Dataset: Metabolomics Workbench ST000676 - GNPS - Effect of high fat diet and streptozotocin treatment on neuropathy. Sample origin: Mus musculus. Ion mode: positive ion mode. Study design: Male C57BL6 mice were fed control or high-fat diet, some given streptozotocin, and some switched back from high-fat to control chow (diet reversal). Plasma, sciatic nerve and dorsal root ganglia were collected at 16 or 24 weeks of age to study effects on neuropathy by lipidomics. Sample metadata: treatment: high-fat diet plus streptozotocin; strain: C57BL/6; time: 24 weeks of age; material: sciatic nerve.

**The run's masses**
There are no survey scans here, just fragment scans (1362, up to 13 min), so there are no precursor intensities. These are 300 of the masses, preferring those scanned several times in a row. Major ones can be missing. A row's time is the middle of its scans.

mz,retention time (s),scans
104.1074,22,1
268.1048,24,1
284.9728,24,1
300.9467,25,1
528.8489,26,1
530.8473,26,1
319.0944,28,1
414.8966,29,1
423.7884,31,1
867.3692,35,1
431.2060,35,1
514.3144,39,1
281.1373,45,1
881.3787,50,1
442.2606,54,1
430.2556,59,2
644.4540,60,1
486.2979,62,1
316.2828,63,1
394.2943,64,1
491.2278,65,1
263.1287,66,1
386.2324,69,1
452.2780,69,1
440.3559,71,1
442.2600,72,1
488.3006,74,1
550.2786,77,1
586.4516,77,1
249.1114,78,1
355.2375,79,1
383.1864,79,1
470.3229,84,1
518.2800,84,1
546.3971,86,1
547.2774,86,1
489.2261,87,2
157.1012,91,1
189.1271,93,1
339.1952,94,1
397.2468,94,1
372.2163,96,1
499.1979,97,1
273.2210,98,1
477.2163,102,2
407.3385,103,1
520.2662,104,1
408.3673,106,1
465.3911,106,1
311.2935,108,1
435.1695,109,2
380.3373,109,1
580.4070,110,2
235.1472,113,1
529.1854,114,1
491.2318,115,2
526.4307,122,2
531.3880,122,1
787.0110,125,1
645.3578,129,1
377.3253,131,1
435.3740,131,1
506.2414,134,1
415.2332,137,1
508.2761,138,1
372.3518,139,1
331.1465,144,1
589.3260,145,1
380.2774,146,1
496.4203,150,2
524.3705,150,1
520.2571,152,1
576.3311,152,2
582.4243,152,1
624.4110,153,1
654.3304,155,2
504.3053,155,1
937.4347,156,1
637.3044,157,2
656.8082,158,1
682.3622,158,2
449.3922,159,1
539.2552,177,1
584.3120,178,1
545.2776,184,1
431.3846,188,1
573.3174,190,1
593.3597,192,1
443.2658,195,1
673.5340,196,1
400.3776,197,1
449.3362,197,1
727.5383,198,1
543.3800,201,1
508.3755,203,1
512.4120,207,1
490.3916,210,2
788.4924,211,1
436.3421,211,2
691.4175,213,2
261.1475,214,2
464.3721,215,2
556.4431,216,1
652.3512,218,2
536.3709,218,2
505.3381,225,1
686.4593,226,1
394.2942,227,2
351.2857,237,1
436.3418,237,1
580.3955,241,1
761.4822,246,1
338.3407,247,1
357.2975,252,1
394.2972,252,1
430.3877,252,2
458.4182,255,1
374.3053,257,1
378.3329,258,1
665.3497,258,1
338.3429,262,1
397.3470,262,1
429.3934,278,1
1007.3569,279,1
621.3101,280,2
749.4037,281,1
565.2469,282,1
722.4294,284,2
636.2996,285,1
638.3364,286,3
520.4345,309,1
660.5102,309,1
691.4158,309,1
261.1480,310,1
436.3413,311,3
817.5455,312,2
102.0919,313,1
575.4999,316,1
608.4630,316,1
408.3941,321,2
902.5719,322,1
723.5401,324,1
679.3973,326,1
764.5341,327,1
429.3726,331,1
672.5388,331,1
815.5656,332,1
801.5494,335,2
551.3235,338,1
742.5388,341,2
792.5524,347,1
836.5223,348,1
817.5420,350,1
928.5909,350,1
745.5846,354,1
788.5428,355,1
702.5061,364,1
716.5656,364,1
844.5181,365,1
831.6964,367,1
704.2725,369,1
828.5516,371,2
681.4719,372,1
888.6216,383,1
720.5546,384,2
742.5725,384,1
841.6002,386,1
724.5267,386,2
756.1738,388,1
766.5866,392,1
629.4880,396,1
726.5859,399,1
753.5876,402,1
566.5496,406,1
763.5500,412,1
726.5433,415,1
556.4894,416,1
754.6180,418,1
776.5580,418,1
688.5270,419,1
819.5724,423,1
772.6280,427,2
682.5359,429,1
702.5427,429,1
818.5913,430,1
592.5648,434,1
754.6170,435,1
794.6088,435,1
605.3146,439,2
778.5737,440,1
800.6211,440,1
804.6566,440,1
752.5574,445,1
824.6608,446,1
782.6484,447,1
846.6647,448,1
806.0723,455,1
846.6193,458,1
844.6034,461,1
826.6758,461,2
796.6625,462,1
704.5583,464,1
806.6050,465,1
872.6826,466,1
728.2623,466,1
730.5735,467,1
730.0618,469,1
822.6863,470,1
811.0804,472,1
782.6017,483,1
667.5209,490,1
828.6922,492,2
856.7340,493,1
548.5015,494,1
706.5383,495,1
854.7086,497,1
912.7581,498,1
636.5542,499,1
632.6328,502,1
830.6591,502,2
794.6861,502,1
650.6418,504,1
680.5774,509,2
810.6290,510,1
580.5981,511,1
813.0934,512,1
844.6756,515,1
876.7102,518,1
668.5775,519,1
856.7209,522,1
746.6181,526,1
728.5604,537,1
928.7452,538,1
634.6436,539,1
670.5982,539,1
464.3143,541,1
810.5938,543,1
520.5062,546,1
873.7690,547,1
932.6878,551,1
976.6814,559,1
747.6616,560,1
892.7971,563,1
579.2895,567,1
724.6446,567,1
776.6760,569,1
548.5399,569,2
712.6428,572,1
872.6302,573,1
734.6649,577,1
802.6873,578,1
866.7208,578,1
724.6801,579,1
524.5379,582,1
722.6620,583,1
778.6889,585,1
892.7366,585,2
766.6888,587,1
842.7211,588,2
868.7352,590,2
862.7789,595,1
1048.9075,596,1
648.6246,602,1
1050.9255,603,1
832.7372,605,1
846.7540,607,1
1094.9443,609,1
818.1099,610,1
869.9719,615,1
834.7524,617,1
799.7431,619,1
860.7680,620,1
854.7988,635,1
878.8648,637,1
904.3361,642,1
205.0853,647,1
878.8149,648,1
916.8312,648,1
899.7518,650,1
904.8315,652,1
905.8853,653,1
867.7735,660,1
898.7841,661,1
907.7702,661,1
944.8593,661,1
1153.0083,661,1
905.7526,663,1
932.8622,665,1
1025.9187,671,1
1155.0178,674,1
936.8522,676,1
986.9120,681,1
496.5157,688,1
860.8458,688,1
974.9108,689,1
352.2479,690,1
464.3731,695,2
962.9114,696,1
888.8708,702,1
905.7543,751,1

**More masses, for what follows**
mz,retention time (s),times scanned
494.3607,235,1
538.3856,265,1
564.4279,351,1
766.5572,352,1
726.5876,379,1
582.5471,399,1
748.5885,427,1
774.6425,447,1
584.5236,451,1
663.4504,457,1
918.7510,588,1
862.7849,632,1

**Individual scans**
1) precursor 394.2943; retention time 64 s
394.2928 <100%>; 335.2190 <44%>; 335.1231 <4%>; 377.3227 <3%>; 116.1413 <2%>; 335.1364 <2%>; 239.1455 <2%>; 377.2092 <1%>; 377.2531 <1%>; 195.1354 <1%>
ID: Tentatively the lipid CAR 14:0 (C21H41NO4, [M+Na]+). A better scan would help confirm this. Estimated probability 0.56.
Peak formulas, by exact mass:
  335.2190: C18H32NaO4+ (C3H9N lost)
  394.2928: C21H41NNaO4+ (precursor)

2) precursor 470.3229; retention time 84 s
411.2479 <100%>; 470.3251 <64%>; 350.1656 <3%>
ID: Tentatively the lipid CAR 20:4 (C27H45NO4, [M+Na]+). Estimated probability 0.61.
Peak formulas, by exact mass:
  411.2479: C24H36NaO4+ (C3H9N lost)
  470.3251: C27H45NNaO4+ (precursor)

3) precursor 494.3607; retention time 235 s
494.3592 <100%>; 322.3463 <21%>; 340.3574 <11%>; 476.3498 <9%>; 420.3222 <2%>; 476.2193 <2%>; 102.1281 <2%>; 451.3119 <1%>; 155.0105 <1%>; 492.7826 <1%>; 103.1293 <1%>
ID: Lipid LPE O-20:1 (C25H52NO6P, [M+H]+); chains and positions are not fixed. Estimated probability 0.91.
Peak formulas, by exact mass:
  102.1281: C6H16N+
  155.0105: C3H8O5P+
  322.3463: C22H44N+
  340.3574: C22H46NO+
  420.3222: C22H47NO4P+ (C3H6O2 lost)
  476.3498: C25H51NO5P+ (H2O lost)
  494.3592: C25H53NO6P+ (precursor)

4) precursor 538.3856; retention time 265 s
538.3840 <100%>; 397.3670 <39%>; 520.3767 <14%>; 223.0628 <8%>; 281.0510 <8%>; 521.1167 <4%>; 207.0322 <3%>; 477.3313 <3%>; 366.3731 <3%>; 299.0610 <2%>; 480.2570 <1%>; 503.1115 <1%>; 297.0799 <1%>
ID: LPE 22:0, C27H56NO7P, [M+H]+; lysophosphatidylethanolamine by its class-specific fragments. Branching and the place of the chain on the backbone are not determined.
Peak formulas, by exact mass:
  366.3731: C24H48NO+
  397.3670: C25H49O3+
  477.3313: C25H50O6P+ (C2H7NO lost)
  520.3767: C27H55NO6P+ (H2O lost)
  538.3840: C27H57NO7P+ (precursor)

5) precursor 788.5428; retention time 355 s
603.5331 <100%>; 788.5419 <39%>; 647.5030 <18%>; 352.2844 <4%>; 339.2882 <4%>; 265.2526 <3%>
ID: Lipid: PS 36:2 (C42H78NO10P, [M+H]+).
Peak formulas, by exact mass:
  603.5331: C39H71O4+
  647.5030: C39H70NO4P+•
  788.5419: C42H79NO10P+ (precursor)

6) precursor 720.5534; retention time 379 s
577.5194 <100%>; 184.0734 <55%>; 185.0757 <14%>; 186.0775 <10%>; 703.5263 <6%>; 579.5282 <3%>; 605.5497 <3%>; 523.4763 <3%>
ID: Level 3: PC 31:0 | C39H78NO8P | [M+H]+. Only the total of carbons and double bonds is known.
Peak formulas, by exact mass:
  184.0734: C5H15NO4P+
  577.5194: C37H69O4+
  703.5263: C39H76O8P+ (NH3 lost)

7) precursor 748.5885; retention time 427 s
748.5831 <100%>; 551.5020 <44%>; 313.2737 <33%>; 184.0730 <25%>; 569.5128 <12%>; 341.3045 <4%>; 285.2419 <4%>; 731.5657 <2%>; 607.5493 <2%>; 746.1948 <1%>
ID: MGDG 16:0_16:0, C41H78O10, [M+NH4]+; monogalactosyldiacylglycerol by its class-specific fragments.
Peak formulas, by exact mass:
  285.2419: C17H33O3+
  313.2737: C19H37O3+
  341.3045: C21H41O3+
  551.5020: C35H67O4+
  569.5128: C35H69O5+
  731.5657: C41H79O10+ (NH3 lost)
  748.5831: C41H82NO10+ (precursor)

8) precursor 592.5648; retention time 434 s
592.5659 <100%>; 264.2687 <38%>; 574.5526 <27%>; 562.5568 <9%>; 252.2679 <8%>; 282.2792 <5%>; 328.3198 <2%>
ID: Cer 18:1;O2/20:1, C38H73NO3, [M+H]+; ceramide by its class-specific fragments. Double-bond positions are not determined.
Peak formulas, by exact mass:
  252.2679: C17H34N+
  264.2687: C18H34N+
  282.2792: C18H36NO+
  328.3198: C20H42NO2+
  562.5568: C37H72NO2+ (CH2O lost)
  574.5526: C38H72NO2+ (H2O lost)
  592.5659: C38H74NO3+ (precursor)

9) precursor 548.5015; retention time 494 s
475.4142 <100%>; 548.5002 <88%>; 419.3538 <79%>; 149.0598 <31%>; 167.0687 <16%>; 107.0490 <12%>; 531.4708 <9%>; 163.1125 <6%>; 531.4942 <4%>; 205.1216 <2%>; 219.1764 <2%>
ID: [M+NH4]+ of C35H62O3; probably Irganox 1076, CCCCCCCCCCCCCCCCCCOC(=O)CCc1cc(C(C)(C)C)c(O)c(C(C)(C)C)c1 or a near isomer. Estimated probability 0.73. Likely class: Fatty Acyls. A better scan would help confirm this.
Peak formulas, by exact mass:
  107.0490: C7H7O+
  149.0598: C9H9O2+
  475.4142: C31H55O3+ (C4H11N lost)
  548.5002: C35H66NO3+ (precursor)

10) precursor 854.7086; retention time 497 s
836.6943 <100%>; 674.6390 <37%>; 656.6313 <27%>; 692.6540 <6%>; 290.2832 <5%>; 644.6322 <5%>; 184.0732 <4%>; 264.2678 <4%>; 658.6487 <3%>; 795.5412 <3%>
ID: Tentatively the lipid HexCer 44:2;O3 (C50H95NO9, [M+H]+). Estimated probability 0.51.
Peak formulas, by exact mass:
  290.2832: C20H36N+
  644.6322: C43H82NO2+
  656.6313: C44H82NO2+
  692.6540: C44H86NO4+
  836.6943: C50H94NO8+ (H2O lost)

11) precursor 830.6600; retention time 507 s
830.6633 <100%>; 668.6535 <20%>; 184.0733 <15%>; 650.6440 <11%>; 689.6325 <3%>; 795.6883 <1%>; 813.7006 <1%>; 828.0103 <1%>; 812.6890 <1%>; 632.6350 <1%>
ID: Lipid: PC 39:1 (C47H92NO8P, [M+H]+).
Peak formulas, by exact mass:
  184.0733: C5H15NO4P+
  650.6440: C42H84NO3+
  668.6535: C42H86NO4+
  830.6633: C47H93NO8P+ (precursor)

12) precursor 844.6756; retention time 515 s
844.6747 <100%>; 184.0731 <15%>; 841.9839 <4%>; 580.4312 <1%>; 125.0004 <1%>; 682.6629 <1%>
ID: PC 40:1, C48H94NO8P, [M+H]+; phosphatidylcholine by its class-specific fragments.
Peak formulas, by exact mass:
  125.0004: C2H6O4P+
  184.0731: C5H15NO4P+
  580.4312: C30H63NO7P+
  844.6747: C48H95NO8P+ (precursor)

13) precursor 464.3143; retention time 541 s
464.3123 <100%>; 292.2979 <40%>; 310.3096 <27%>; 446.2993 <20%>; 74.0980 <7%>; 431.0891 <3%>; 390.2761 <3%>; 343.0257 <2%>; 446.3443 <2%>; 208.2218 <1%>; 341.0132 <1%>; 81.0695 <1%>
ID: Lipid LPE O-18:2 (C23H46NO6P, [M+H]+); chains and positions are not fixed. Estimated probability 0.94.
Peak formulas, by exact mass:
  292.2979: C20H38N+
  310.3096: C20H40NO+
  390.2761: C20H41NO4P+ (C3H6O2 lost)
  464.3123: C23H47NO6P+ (precursor)

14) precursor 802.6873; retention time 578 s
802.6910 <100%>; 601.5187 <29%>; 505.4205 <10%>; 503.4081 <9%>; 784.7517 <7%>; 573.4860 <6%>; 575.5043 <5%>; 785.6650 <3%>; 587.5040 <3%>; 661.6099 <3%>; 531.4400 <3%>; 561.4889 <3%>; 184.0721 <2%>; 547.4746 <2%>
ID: triacylglycerol; TG 47:4; C50H88O6; [M+NH4]+. Sum composition; the individual chains are not resolved.
Peak formulas, by exact mass:
  503.4081: C32H55O4+
  531.4400: C34H59O4+
  561.4889: C36H65O4+
  573.4860: C37H65O4+
  575.5043: C37H67O4+
  587.5040: C38H67O4+
  601.5187: C39H69O4+
  661.6099: C43H81O4+
  785.6650: C50H89O6+ (NH3 lost)
  802.6910: C50H92NO6+ (precursor)

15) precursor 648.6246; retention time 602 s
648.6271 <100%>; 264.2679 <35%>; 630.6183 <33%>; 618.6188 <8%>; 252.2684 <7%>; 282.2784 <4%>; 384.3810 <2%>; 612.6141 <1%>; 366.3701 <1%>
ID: The fragments point to ceramide: Cer 18:1;O2/24:1, C42H81NO3, [M+H]+. Double-bond positions are not determined.
Peak formulas, by exact mass:
  252.2684: C17H34N+
  264.2679: C18H34N+
  282.2784: C18H36NO+
  384.3810: C24H50NO2+
  618.6188: C41H80NO2+ (CH2O lost)
  630.6183: C42H80NO2+ (H2O lost)
  648.6271: C42H82NO3+ (precursor)

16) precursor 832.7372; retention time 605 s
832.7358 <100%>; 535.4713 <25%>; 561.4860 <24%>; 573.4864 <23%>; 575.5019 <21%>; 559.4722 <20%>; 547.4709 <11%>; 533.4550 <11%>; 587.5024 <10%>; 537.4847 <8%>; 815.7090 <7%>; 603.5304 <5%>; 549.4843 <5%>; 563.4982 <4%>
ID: Lipid: TG 49:3 (C52H94O6, [M+NH4]+).
Peak formulas, by exact mass:
  533.4550: C34H61O4+
  535.4713: C34H63O4+
  537.4847: C34H65O4+
  547.4709: C35H63O4+
  549.4843: C35H65O4+
  559.4722: C36H63O4+
  561.4860: C36H65O4+
  573.4864: C37H65O4+
  575.5019: C37H67O4+
  587.5024: C38H67O4+
  603.5304: C39H71O4+
  815.7090: C52H95O6+ (NH3 lost)
  832.7358: C52H98NO6+ (precursor)

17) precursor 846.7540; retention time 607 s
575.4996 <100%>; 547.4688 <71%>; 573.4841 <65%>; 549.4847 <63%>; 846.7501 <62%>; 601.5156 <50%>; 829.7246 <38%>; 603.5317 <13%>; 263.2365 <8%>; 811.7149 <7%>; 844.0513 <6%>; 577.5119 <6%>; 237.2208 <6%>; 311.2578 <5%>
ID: [M+NH4]+ of TG 50:3, C53H96O6 (rule-based lipid annotation).
Peak formulas, by exact mass:
  237.2208: C16H29O+
  263.2365: C18H31O+
  311.2578: C19H35O3+
  547.4688: C35H63O4+
  549.4847: C35H65O4+
  573.4841: C37H65O4+
  575.4996: C37H67O4+
  601.5156: C39H69O4+
  603.5317: C39H71O4+
  811.7149: C53H95O5+ (H2O + NH3 lost)
  829.7246: C53H97O6+ (NH3 lost)
  846.7501: C53H100NO6+ (precursor)

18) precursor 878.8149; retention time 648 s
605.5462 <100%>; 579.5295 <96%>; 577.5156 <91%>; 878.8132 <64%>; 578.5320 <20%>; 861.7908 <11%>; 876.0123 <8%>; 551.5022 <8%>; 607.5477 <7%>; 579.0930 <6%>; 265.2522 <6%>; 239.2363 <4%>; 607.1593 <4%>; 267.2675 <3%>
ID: triacylglycerol; TG 52:1; C55H104O6; [M+NH4]+.
Peak formulas, by exact mass:
  239.2363: C16H31O+
  265.2522: C18H33O+
  551.5022: C35H67O4+
  577.5156: C37H69O4+
  605.5462: C39H73O4+
  861.7908: C55H105O6+ (NH3 lost)
  878.8132: C55H108NO6+ (precursor)

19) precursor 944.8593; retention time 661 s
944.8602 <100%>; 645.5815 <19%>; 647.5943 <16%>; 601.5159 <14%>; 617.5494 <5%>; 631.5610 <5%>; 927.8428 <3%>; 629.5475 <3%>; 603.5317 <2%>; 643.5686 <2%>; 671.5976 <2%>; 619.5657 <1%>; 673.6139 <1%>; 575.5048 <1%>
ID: Lipid: TG 57:3 (C60H110O6, [M+NH4]+). Sum composition; the individual chains are not resolved.
Peak formulas, by exact mass:
  575.5048: C37H67O4+
  601.5159: C39H69O4+
  603.5317: C39H71O4+
  617.5494: C40H73O4+
  619.5657: C40H75O4+
  629.5475: C41H73O4+
  631.5610: C41H75O4+
  645.5815: C42H77O4+
  647.5943: C42H79O4+
  671.5976: C44H79O4+
  673.6139: C44H81O4+
  944.8602: C60H114NO6+ (precursor)

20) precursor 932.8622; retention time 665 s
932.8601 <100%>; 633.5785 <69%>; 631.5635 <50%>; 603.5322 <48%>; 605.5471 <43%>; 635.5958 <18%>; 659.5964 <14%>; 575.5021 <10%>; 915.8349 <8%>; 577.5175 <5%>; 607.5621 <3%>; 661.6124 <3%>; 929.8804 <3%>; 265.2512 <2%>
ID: triacylglycerol; TG 56:2; C59H110O6; [M+NH4]+.
Peak formulas, by exact mass:
  575.5021: C37H67O4+
  577.5175: C37H69O4+
  603.5322: C39H71O4+
  605.5471: C39H73O4+
  607.5621: C39H75O4+
  631.5635: C41H75O4+
  633.5785: C41H77O4+
  635.5958: C41H79O4+
  659.5964: C43H79O4+
  661.6124: C43H81O4+
  915.8349: C59H111O6+ (NH3 lost)
  932.8601: C59H114NO6+ (precursor)

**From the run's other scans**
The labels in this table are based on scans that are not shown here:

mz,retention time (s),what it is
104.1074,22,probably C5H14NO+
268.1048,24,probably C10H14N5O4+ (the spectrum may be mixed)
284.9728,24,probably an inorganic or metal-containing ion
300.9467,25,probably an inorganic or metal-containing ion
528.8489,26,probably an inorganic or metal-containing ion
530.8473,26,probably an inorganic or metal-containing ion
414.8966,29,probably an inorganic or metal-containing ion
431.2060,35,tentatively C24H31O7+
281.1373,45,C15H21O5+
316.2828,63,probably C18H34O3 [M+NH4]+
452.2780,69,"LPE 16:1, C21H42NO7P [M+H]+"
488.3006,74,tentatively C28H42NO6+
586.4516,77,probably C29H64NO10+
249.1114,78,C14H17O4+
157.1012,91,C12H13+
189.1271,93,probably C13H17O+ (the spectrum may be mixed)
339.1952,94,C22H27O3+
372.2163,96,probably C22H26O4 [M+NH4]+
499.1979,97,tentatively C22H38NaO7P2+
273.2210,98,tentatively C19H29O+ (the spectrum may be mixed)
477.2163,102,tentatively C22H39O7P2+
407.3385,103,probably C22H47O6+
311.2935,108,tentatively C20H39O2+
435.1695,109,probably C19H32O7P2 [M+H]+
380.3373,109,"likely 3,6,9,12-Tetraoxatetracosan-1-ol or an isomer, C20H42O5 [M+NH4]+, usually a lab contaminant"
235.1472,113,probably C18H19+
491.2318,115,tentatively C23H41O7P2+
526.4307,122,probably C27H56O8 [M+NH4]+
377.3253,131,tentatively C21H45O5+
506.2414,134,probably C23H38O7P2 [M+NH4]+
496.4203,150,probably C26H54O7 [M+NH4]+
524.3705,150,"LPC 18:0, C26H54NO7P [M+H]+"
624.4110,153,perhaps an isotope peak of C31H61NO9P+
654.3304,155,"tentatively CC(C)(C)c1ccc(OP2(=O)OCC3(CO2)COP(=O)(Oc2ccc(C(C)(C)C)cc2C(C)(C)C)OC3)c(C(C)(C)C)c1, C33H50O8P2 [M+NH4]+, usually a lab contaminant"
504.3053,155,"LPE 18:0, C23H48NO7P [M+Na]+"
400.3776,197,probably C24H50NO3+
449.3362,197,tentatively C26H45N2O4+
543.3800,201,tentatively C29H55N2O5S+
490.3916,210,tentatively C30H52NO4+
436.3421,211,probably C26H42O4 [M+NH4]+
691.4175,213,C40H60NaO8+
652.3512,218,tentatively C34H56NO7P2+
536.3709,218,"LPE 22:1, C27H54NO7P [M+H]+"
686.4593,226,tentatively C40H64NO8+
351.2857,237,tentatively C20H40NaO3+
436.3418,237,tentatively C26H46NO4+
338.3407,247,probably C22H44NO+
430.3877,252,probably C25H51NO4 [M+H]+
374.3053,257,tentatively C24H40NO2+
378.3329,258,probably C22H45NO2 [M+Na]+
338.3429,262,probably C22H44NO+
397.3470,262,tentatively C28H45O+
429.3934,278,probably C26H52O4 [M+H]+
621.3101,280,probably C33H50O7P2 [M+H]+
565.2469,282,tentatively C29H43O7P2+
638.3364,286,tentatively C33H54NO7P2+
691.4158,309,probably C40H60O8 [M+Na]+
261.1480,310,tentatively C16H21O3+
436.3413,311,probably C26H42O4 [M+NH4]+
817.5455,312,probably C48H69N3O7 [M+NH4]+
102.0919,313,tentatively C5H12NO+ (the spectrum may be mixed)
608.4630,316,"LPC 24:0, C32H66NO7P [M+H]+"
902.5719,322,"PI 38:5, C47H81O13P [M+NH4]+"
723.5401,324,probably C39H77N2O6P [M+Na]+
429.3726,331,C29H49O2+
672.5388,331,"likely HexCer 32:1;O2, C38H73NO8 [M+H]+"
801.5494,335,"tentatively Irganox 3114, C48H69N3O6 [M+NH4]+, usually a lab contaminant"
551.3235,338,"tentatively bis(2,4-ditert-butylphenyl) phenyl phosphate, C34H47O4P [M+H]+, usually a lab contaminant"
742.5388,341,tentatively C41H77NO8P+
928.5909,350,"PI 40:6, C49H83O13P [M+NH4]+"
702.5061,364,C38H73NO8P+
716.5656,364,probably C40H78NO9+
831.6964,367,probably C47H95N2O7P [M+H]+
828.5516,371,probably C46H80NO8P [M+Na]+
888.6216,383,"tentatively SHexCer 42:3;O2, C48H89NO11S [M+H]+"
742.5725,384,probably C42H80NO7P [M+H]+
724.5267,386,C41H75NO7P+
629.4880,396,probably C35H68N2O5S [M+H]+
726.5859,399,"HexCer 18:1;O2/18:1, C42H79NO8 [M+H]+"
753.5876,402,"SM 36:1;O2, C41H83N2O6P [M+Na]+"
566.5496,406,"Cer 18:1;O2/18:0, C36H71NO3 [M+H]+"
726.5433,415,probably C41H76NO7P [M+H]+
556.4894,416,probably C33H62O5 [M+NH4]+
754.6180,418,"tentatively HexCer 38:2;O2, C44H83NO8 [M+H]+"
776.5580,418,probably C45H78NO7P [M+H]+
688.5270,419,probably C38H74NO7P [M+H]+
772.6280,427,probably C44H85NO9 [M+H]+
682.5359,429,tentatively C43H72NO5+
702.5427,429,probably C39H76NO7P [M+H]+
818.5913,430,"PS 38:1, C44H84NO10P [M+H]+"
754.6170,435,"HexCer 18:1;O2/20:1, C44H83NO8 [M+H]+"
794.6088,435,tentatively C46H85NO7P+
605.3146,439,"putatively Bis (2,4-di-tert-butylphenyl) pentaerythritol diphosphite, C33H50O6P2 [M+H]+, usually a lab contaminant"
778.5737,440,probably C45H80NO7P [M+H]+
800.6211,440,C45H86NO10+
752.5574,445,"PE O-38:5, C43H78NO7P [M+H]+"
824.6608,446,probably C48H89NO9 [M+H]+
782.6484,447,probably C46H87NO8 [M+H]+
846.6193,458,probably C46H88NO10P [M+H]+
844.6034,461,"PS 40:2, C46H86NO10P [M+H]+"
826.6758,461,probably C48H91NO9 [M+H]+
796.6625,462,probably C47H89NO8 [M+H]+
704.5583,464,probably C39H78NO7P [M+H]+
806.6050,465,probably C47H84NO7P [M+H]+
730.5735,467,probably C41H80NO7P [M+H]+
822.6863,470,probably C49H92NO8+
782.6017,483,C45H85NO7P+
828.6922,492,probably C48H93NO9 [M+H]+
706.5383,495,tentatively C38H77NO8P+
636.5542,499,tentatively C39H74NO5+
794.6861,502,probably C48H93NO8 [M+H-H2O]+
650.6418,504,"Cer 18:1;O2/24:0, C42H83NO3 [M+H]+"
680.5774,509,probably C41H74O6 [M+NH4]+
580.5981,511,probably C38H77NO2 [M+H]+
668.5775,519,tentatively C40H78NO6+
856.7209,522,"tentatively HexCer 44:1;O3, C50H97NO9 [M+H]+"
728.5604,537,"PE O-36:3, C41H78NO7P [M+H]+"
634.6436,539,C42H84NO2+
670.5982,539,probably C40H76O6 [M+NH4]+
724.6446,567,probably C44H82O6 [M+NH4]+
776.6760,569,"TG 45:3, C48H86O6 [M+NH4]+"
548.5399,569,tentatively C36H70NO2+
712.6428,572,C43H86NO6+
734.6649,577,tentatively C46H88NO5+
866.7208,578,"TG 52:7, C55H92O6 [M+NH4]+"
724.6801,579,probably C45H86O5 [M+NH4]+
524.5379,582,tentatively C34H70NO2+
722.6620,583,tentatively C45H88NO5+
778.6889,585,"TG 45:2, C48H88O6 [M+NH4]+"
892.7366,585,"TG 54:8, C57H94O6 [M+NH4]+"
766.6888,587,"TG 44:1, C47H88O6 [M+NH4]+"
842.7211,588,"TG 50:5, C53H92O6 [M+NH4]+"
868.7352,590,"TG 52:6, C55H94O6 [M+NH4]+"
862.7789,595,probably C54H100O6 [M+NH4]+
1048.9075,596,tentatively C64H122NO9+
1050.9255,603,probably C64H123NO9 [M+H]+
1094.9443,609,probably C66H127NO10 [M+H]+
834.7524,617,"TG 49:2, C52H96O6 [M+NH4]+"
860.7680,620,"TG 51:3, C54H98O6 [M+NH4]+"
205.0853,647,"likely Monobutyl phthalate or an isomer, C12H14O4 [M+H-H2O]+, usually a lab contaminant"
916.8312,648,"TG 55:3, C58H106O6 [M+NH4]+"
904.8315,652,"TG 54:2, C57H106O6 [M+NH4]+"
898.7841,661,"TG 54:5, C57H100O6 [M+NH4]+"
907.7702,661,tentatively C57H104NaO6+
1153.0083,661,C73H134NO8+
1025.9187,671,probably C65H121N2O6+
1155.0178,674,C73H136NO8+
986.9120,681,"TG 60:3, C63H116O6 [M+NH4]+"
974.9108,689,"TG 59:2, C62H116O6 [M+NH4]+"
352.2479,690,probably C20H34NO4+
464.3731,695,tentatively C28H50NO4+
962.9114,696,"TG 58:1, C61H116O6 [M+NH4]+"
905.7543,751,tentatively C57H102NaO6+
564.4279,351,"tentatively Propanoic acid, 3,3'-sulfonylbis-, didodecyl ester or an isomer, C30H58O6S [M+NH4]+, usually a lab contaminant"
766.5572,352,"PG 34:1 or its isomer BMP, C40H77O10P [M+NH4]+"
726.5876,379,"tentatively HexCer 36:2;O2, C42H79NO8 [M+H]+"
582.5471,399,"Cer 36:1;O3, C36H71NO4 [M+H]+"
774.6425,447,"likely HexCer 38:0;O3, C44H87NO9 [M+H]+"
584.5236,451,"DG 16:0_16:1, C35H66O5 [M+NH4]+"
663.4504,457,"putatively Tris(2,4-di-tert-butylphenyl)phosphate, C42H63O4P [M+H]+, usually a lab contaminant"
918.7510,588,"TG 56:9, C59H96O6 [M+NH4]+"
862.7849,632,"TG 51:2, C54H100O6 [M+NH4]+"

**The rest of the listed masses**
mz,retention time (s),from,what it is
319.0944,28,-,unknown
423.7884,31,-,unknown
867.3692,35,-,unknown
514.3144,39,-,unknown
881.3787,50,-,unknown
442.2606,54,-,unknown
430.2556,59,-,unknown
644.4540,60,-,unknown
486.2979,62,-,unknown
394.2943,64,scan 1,"tentatively CAR 14:0, C21H41NO4 [M+Na]+"
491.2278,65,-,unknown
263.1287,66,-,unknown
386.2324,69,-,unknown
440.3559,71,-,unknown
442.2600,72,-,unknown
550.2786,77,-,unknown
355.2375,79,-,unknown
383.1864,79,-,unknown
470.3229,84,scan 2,"tentatively CAR 20:4, C27H45NO4 [M+Na]+"
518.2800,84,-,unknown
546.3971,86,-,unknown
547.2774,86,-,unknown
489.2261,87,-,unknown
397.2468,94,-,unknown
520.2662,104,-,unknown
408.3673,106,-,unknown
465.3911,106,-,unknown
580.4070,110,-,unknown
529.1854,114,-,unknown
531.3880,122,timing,probably [M+Na]+ of the molecule that gives 526.4307 (C27H56O8)
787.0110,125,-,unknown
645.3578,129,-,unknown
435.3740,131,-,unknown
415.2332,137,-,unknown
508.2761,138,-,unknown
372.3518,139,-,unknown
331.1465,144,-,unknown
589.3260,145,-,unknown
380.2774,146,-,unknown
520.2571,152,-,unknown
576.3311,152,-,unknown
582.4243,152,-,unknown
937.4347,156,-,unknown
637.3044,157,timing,"probably [M+H]+ of the molecule that gives 654.3304 (C33H50O8P2), usually a lab contaminant"
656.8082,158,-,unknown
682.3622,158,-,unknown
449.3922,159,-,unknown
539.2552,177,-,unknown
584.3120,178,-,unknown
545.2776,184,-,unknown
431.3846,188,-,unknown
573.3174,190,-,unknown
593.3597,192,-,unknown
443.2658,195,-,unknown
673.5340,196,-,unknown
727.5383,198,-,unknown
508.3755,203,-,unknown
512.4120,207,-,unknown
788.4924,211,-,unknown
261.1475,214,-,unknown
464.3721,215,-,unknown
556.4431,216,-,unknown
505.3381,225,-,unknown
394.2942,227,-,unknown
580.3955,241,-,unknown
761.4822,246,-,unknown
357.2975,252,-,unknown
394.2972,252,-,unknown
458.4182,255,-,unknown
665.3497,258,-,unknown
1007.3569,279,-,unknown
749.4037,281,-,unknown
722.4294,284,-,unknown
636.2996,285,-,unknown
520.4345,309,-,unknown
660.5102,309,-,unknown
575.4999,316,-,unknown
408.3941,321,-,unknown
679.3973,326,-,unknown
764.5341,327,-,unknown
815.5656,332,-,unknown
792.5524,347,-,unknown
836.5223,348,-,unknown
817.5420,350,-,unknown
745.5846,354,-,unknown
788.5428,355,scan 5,"PS 36:2, C42H78NO10P [M+H]+"
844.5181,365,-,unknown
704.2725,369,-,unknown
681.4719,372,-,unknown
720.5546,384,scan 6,"PC 31:0, C39H78NO8P [M+H]+"
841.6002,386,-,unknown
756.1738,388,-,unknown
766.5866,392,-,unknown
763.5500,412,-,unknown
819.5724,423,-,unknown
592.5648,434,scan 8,"Cer 18:1;O2/20:1, C38H73NO3 [M+H]+"
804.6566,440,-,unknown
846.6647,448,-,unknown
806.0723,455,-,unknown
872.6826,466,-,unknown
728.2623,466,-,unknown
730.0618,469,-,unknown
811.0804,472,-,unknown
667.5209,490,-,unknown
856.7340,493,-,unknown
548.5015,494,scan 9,"likely Irganox 1076 or an isomer, C35H62O3 [M+NH4]+, usually a lab contaminant"
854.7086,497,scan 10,"tentatively HexCer 44:2;O3, C50H95NO9 [M+H]+"
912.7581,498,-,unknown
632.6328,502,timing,probably [M+H-H2O]+ of the molecule that gives 650.6418 (Cer 18:1;O2/24:0)
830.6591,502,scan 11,"PC 39:1, C47H92NO8P [M+H]+"
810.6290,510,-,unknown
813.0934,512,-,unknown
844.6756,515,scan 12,"PC 40:1, C48H94NO8P [M+H]+"
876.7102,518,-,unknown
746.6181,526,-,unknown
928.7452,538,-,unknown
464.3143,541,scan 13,"LPE O-18:2, C23H46NO6P [M+H]+"
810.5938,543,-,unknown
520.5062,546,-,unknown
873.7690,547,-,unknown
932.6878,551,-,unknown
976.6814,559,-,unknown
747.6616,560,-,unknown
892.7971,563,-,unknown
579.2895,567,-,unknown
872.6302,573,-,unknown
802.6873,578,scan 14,"TG 47:4, C50H88O6 [M+NH4]+"
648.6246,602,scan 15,"Cer 18:1;O2/24:1, C42H81NO3 [M+H]+"
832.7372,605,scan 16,"TG 49:3, C52H94O6 [M+NH4]+"
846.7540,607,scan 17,"TG 50:3, C53H96O6 [M+NH4]+"
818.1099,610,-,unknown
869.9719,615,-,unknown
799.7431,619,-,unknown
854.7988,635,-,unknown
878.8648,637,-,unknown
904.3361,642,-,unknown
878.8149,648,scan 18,"TG 52:1, C55H104O6 [M+NH4]+"
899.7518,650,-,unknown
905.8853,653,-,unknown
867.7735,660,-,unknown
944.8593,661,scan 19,"TG 57:3, C60H110O6 [M+NH4]+"
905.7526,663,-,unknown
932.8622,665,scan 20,"TG 56:2, C59H110O6 [M+NH4]+"
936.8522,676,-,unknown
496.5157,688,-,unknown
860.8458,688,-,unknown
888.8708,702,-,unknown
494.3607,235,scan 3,"LPE O-20:1, C25H52NO6P [M+H]+"
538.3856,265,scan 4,"LPE 22:0, C27H56NO7P [M+H]+"
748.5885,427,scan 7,"MGDG 16:0_16:0, C41H78O10 [M+NH4]+"

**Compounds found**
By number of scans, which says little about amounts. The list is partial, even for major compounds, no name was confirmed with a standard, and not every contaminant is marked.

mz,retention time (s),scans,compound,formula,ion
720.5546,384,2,PC 31:0,C39H78NO8P,[M+H]+
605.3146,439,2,"putatively Bis (2,4-di-tert-butylphenyl) pentaerythritol diphosphite, usually a lab contaminant",C33H50O6P2,[M+H]+
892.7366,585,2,TG 54:8,C57H94O6,[M+NH4]+
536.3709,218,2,LPE 22:1,C27H54NO7P,[M+H]+
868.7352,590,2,TG 52:6,C55H94O6,[M+NH4]+
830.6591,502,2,PC 39:1,C47H92NO8P,[M+H]+
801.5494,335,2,"tentatively Irganox 3114, usually a lab contaminant",C48H69N3O6,[M+NH4]+
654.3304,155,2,"tentatively CC(C)(C)c1ccc(OP2(=O)OCC3(CO2)COP(=O)(Oc2ccc(C(C)(C)C)cc2C(C)(C)C)OC3)c(C(C)(C)C)c1, usually a lab contaminant",C33H50O8P2,[M+NH4]+
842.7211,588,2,TG 50:5,C53H92O6,[M+NH4]+
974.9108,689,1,TG 59:2,C62H116O6,[M+NH4]+
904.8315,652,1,TG 54:2,C57H106O6,[M+NH4]+
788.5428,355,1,PS 36:2,C42H78NO10P,[M+H]+
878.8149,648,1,TG 52:1,C55H104O6,[M+NH4]+
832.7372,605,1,TG 49:3,C52H94O6,[M+NH4]+
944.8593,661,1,TG 57:3,C60H110O6,[M+NH4]+
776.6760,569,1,TG 45:3,C48H86O6,[M+NH4]+
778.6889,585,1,TG 45:2,C48H88O6,[M+NH4]+
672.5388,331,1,likely HexCer 32:1;O2,C38H73NO8,[M+H]+
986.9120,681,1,TG 60:3,C63H116O6,[M+NH4]+
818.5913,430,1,PS 38:1,C44H84NO10P,[M+H]+
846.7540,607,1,TG 50:3,C53H96O6,[M+NH4]+
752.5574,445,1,PE O-38:5,C43H78NO7P,[M+H]+
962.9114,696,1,TG 58:1,C61H116O6,[M+NH4]+
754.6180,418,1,tentatively HexCer 38:2;O2,C44H83NO8,[M+H]+
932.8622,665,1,TG 56:2,C59H110O6,[M+NH4]+
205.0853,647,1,"likely Monobutyl phthalate or an isomer, usually a lab contaminant",C12H14O4,[M+H-H2O]+
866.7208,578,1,TG 52:7,C55H92O6,[M+NH4]+
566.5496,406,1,Cer 18:1;O2/18:0,C36H71NO3,[M+H]+
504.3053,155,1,LPE 18:0,C23H48NO7P,[M+Na]+
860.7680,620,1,TG 51:3,C54H98O6,[M+NH4]+
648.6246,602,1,Cer 18:1;O2/24:1,C42H81NO3,[M+H]+
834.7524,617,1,TG 49:2,C52H96O6,[M+NH4]+
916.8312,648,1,TG 55:3,C58H106O6,[M+NH4]+
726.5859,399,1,HexCer 18:1;O2/18:1,C42H79NO8,[M+H]+
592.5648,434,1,Cer 18:1;O2/20:1,C38H73NO3,[M+H]+
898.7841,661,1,TG 54:5,C57H100O6,[M+NH4]+
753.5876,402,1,SM 36:1;O2,C41H83N2O6P,[M+Na]+
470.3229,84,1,tentatively CAR 20:4,C27H45NO4,[M+Na]+
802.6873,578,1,TG 47:4,C50H88O6,[M+NH4]+
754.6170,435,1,HexCer 18:1;O2/20:1,C44H83NO8,[M+H]+
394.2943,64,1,tentatively CAR 14:0,C21H41NO4,[M+Na]+
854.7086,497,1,tentatively HexCer 44:2;O3,C50H95NO9,[M+H]+
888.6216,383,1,tentatively SHexCer 42:3;O2,C48H89NO11S,[M+H]+
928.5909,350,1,PI 40:6,C49H83O13P,[M+NH4]+
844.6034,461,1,PS 40:2,C46H86NO10P,[M+H]+
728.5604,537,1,PE O-36:3,C41H78NO7P,[M+H]+
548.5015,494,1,"likely Irganox 1076 or an isomer, usually a lab contaminant",C35H62O3,[M+NH4]+
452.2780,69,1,LPE 16:1,C21H42NO7P,[M+H]+
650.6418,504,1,Cer 18:1;O2/24:0,C42H83NO3,[M+H]+
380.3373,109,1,"likely 3,6,9,12-Tetraoxatetracosan-1-ol or an isomer, usually a lab contaminant",C20H42O5,[M+NH4]+
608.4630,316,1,LPC 24:0,C32H66NO7P,[M+H]+
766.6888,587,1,TG 44:1,C47H88O6,[M+NH4]+
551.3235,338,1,"tentatively bis(2,4-ditert-butylphenyl) phenyl phosphate, usually a lab contaminant",C34H47O4P,[M+H]+
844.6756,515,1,PC 40:1,C48H94NO8P,[M+H]+
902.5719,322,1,PI 38:5,C47H81O13P,[M+NH4]+
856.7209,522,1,tentatively HexCer 44:1;O3,C50H97NO9,[M+H]+
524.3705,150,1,LPC 18:0,C26H54NO7P,[M+H]+
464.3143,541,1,LPE O-18:2,C23H46NO6P,[M+H]+
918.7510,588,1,TG 56:9,C59H96O6,[M+NH4]+
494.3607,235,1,LPE O-20:1,C25H52NO6P,[M+H]+
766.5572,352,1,PG 34:1 or its isomer BMP,C40H77O10P,[M+NH4]+
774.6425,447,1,likely HexCer 38:0;O3,C44H87NO9,[M+H]+
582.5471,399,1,Cer 36:1;O3,C36H71NO4,[M+H]+
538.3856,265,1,LPE 22:0,C27H56NO7P,[M+H]+
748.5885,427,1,MGDG 16:0_16:0,C41H78O10,[M+NH4]+
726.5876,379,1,tentatively HexCer 36:2;O2,C42H79NO8,[M+H]+
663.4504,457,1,"putatively Tris(2,4-di-tert-butylphenyl)phosphate, usually a lab contaminant",C42H63O4P,[M+H]+
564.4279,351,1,"tentatively Propanoic acid, 3,3'-sulfonylbis-, didodecyl ester or an isomer, usually a lab contaminant",C30H58O6S,[M+NH4]+
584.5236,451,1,DG 16:0_16:1,C35H66O5,[M+NH4]+
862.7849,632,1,TG 51:2,C54H100O6,[M+NH4]+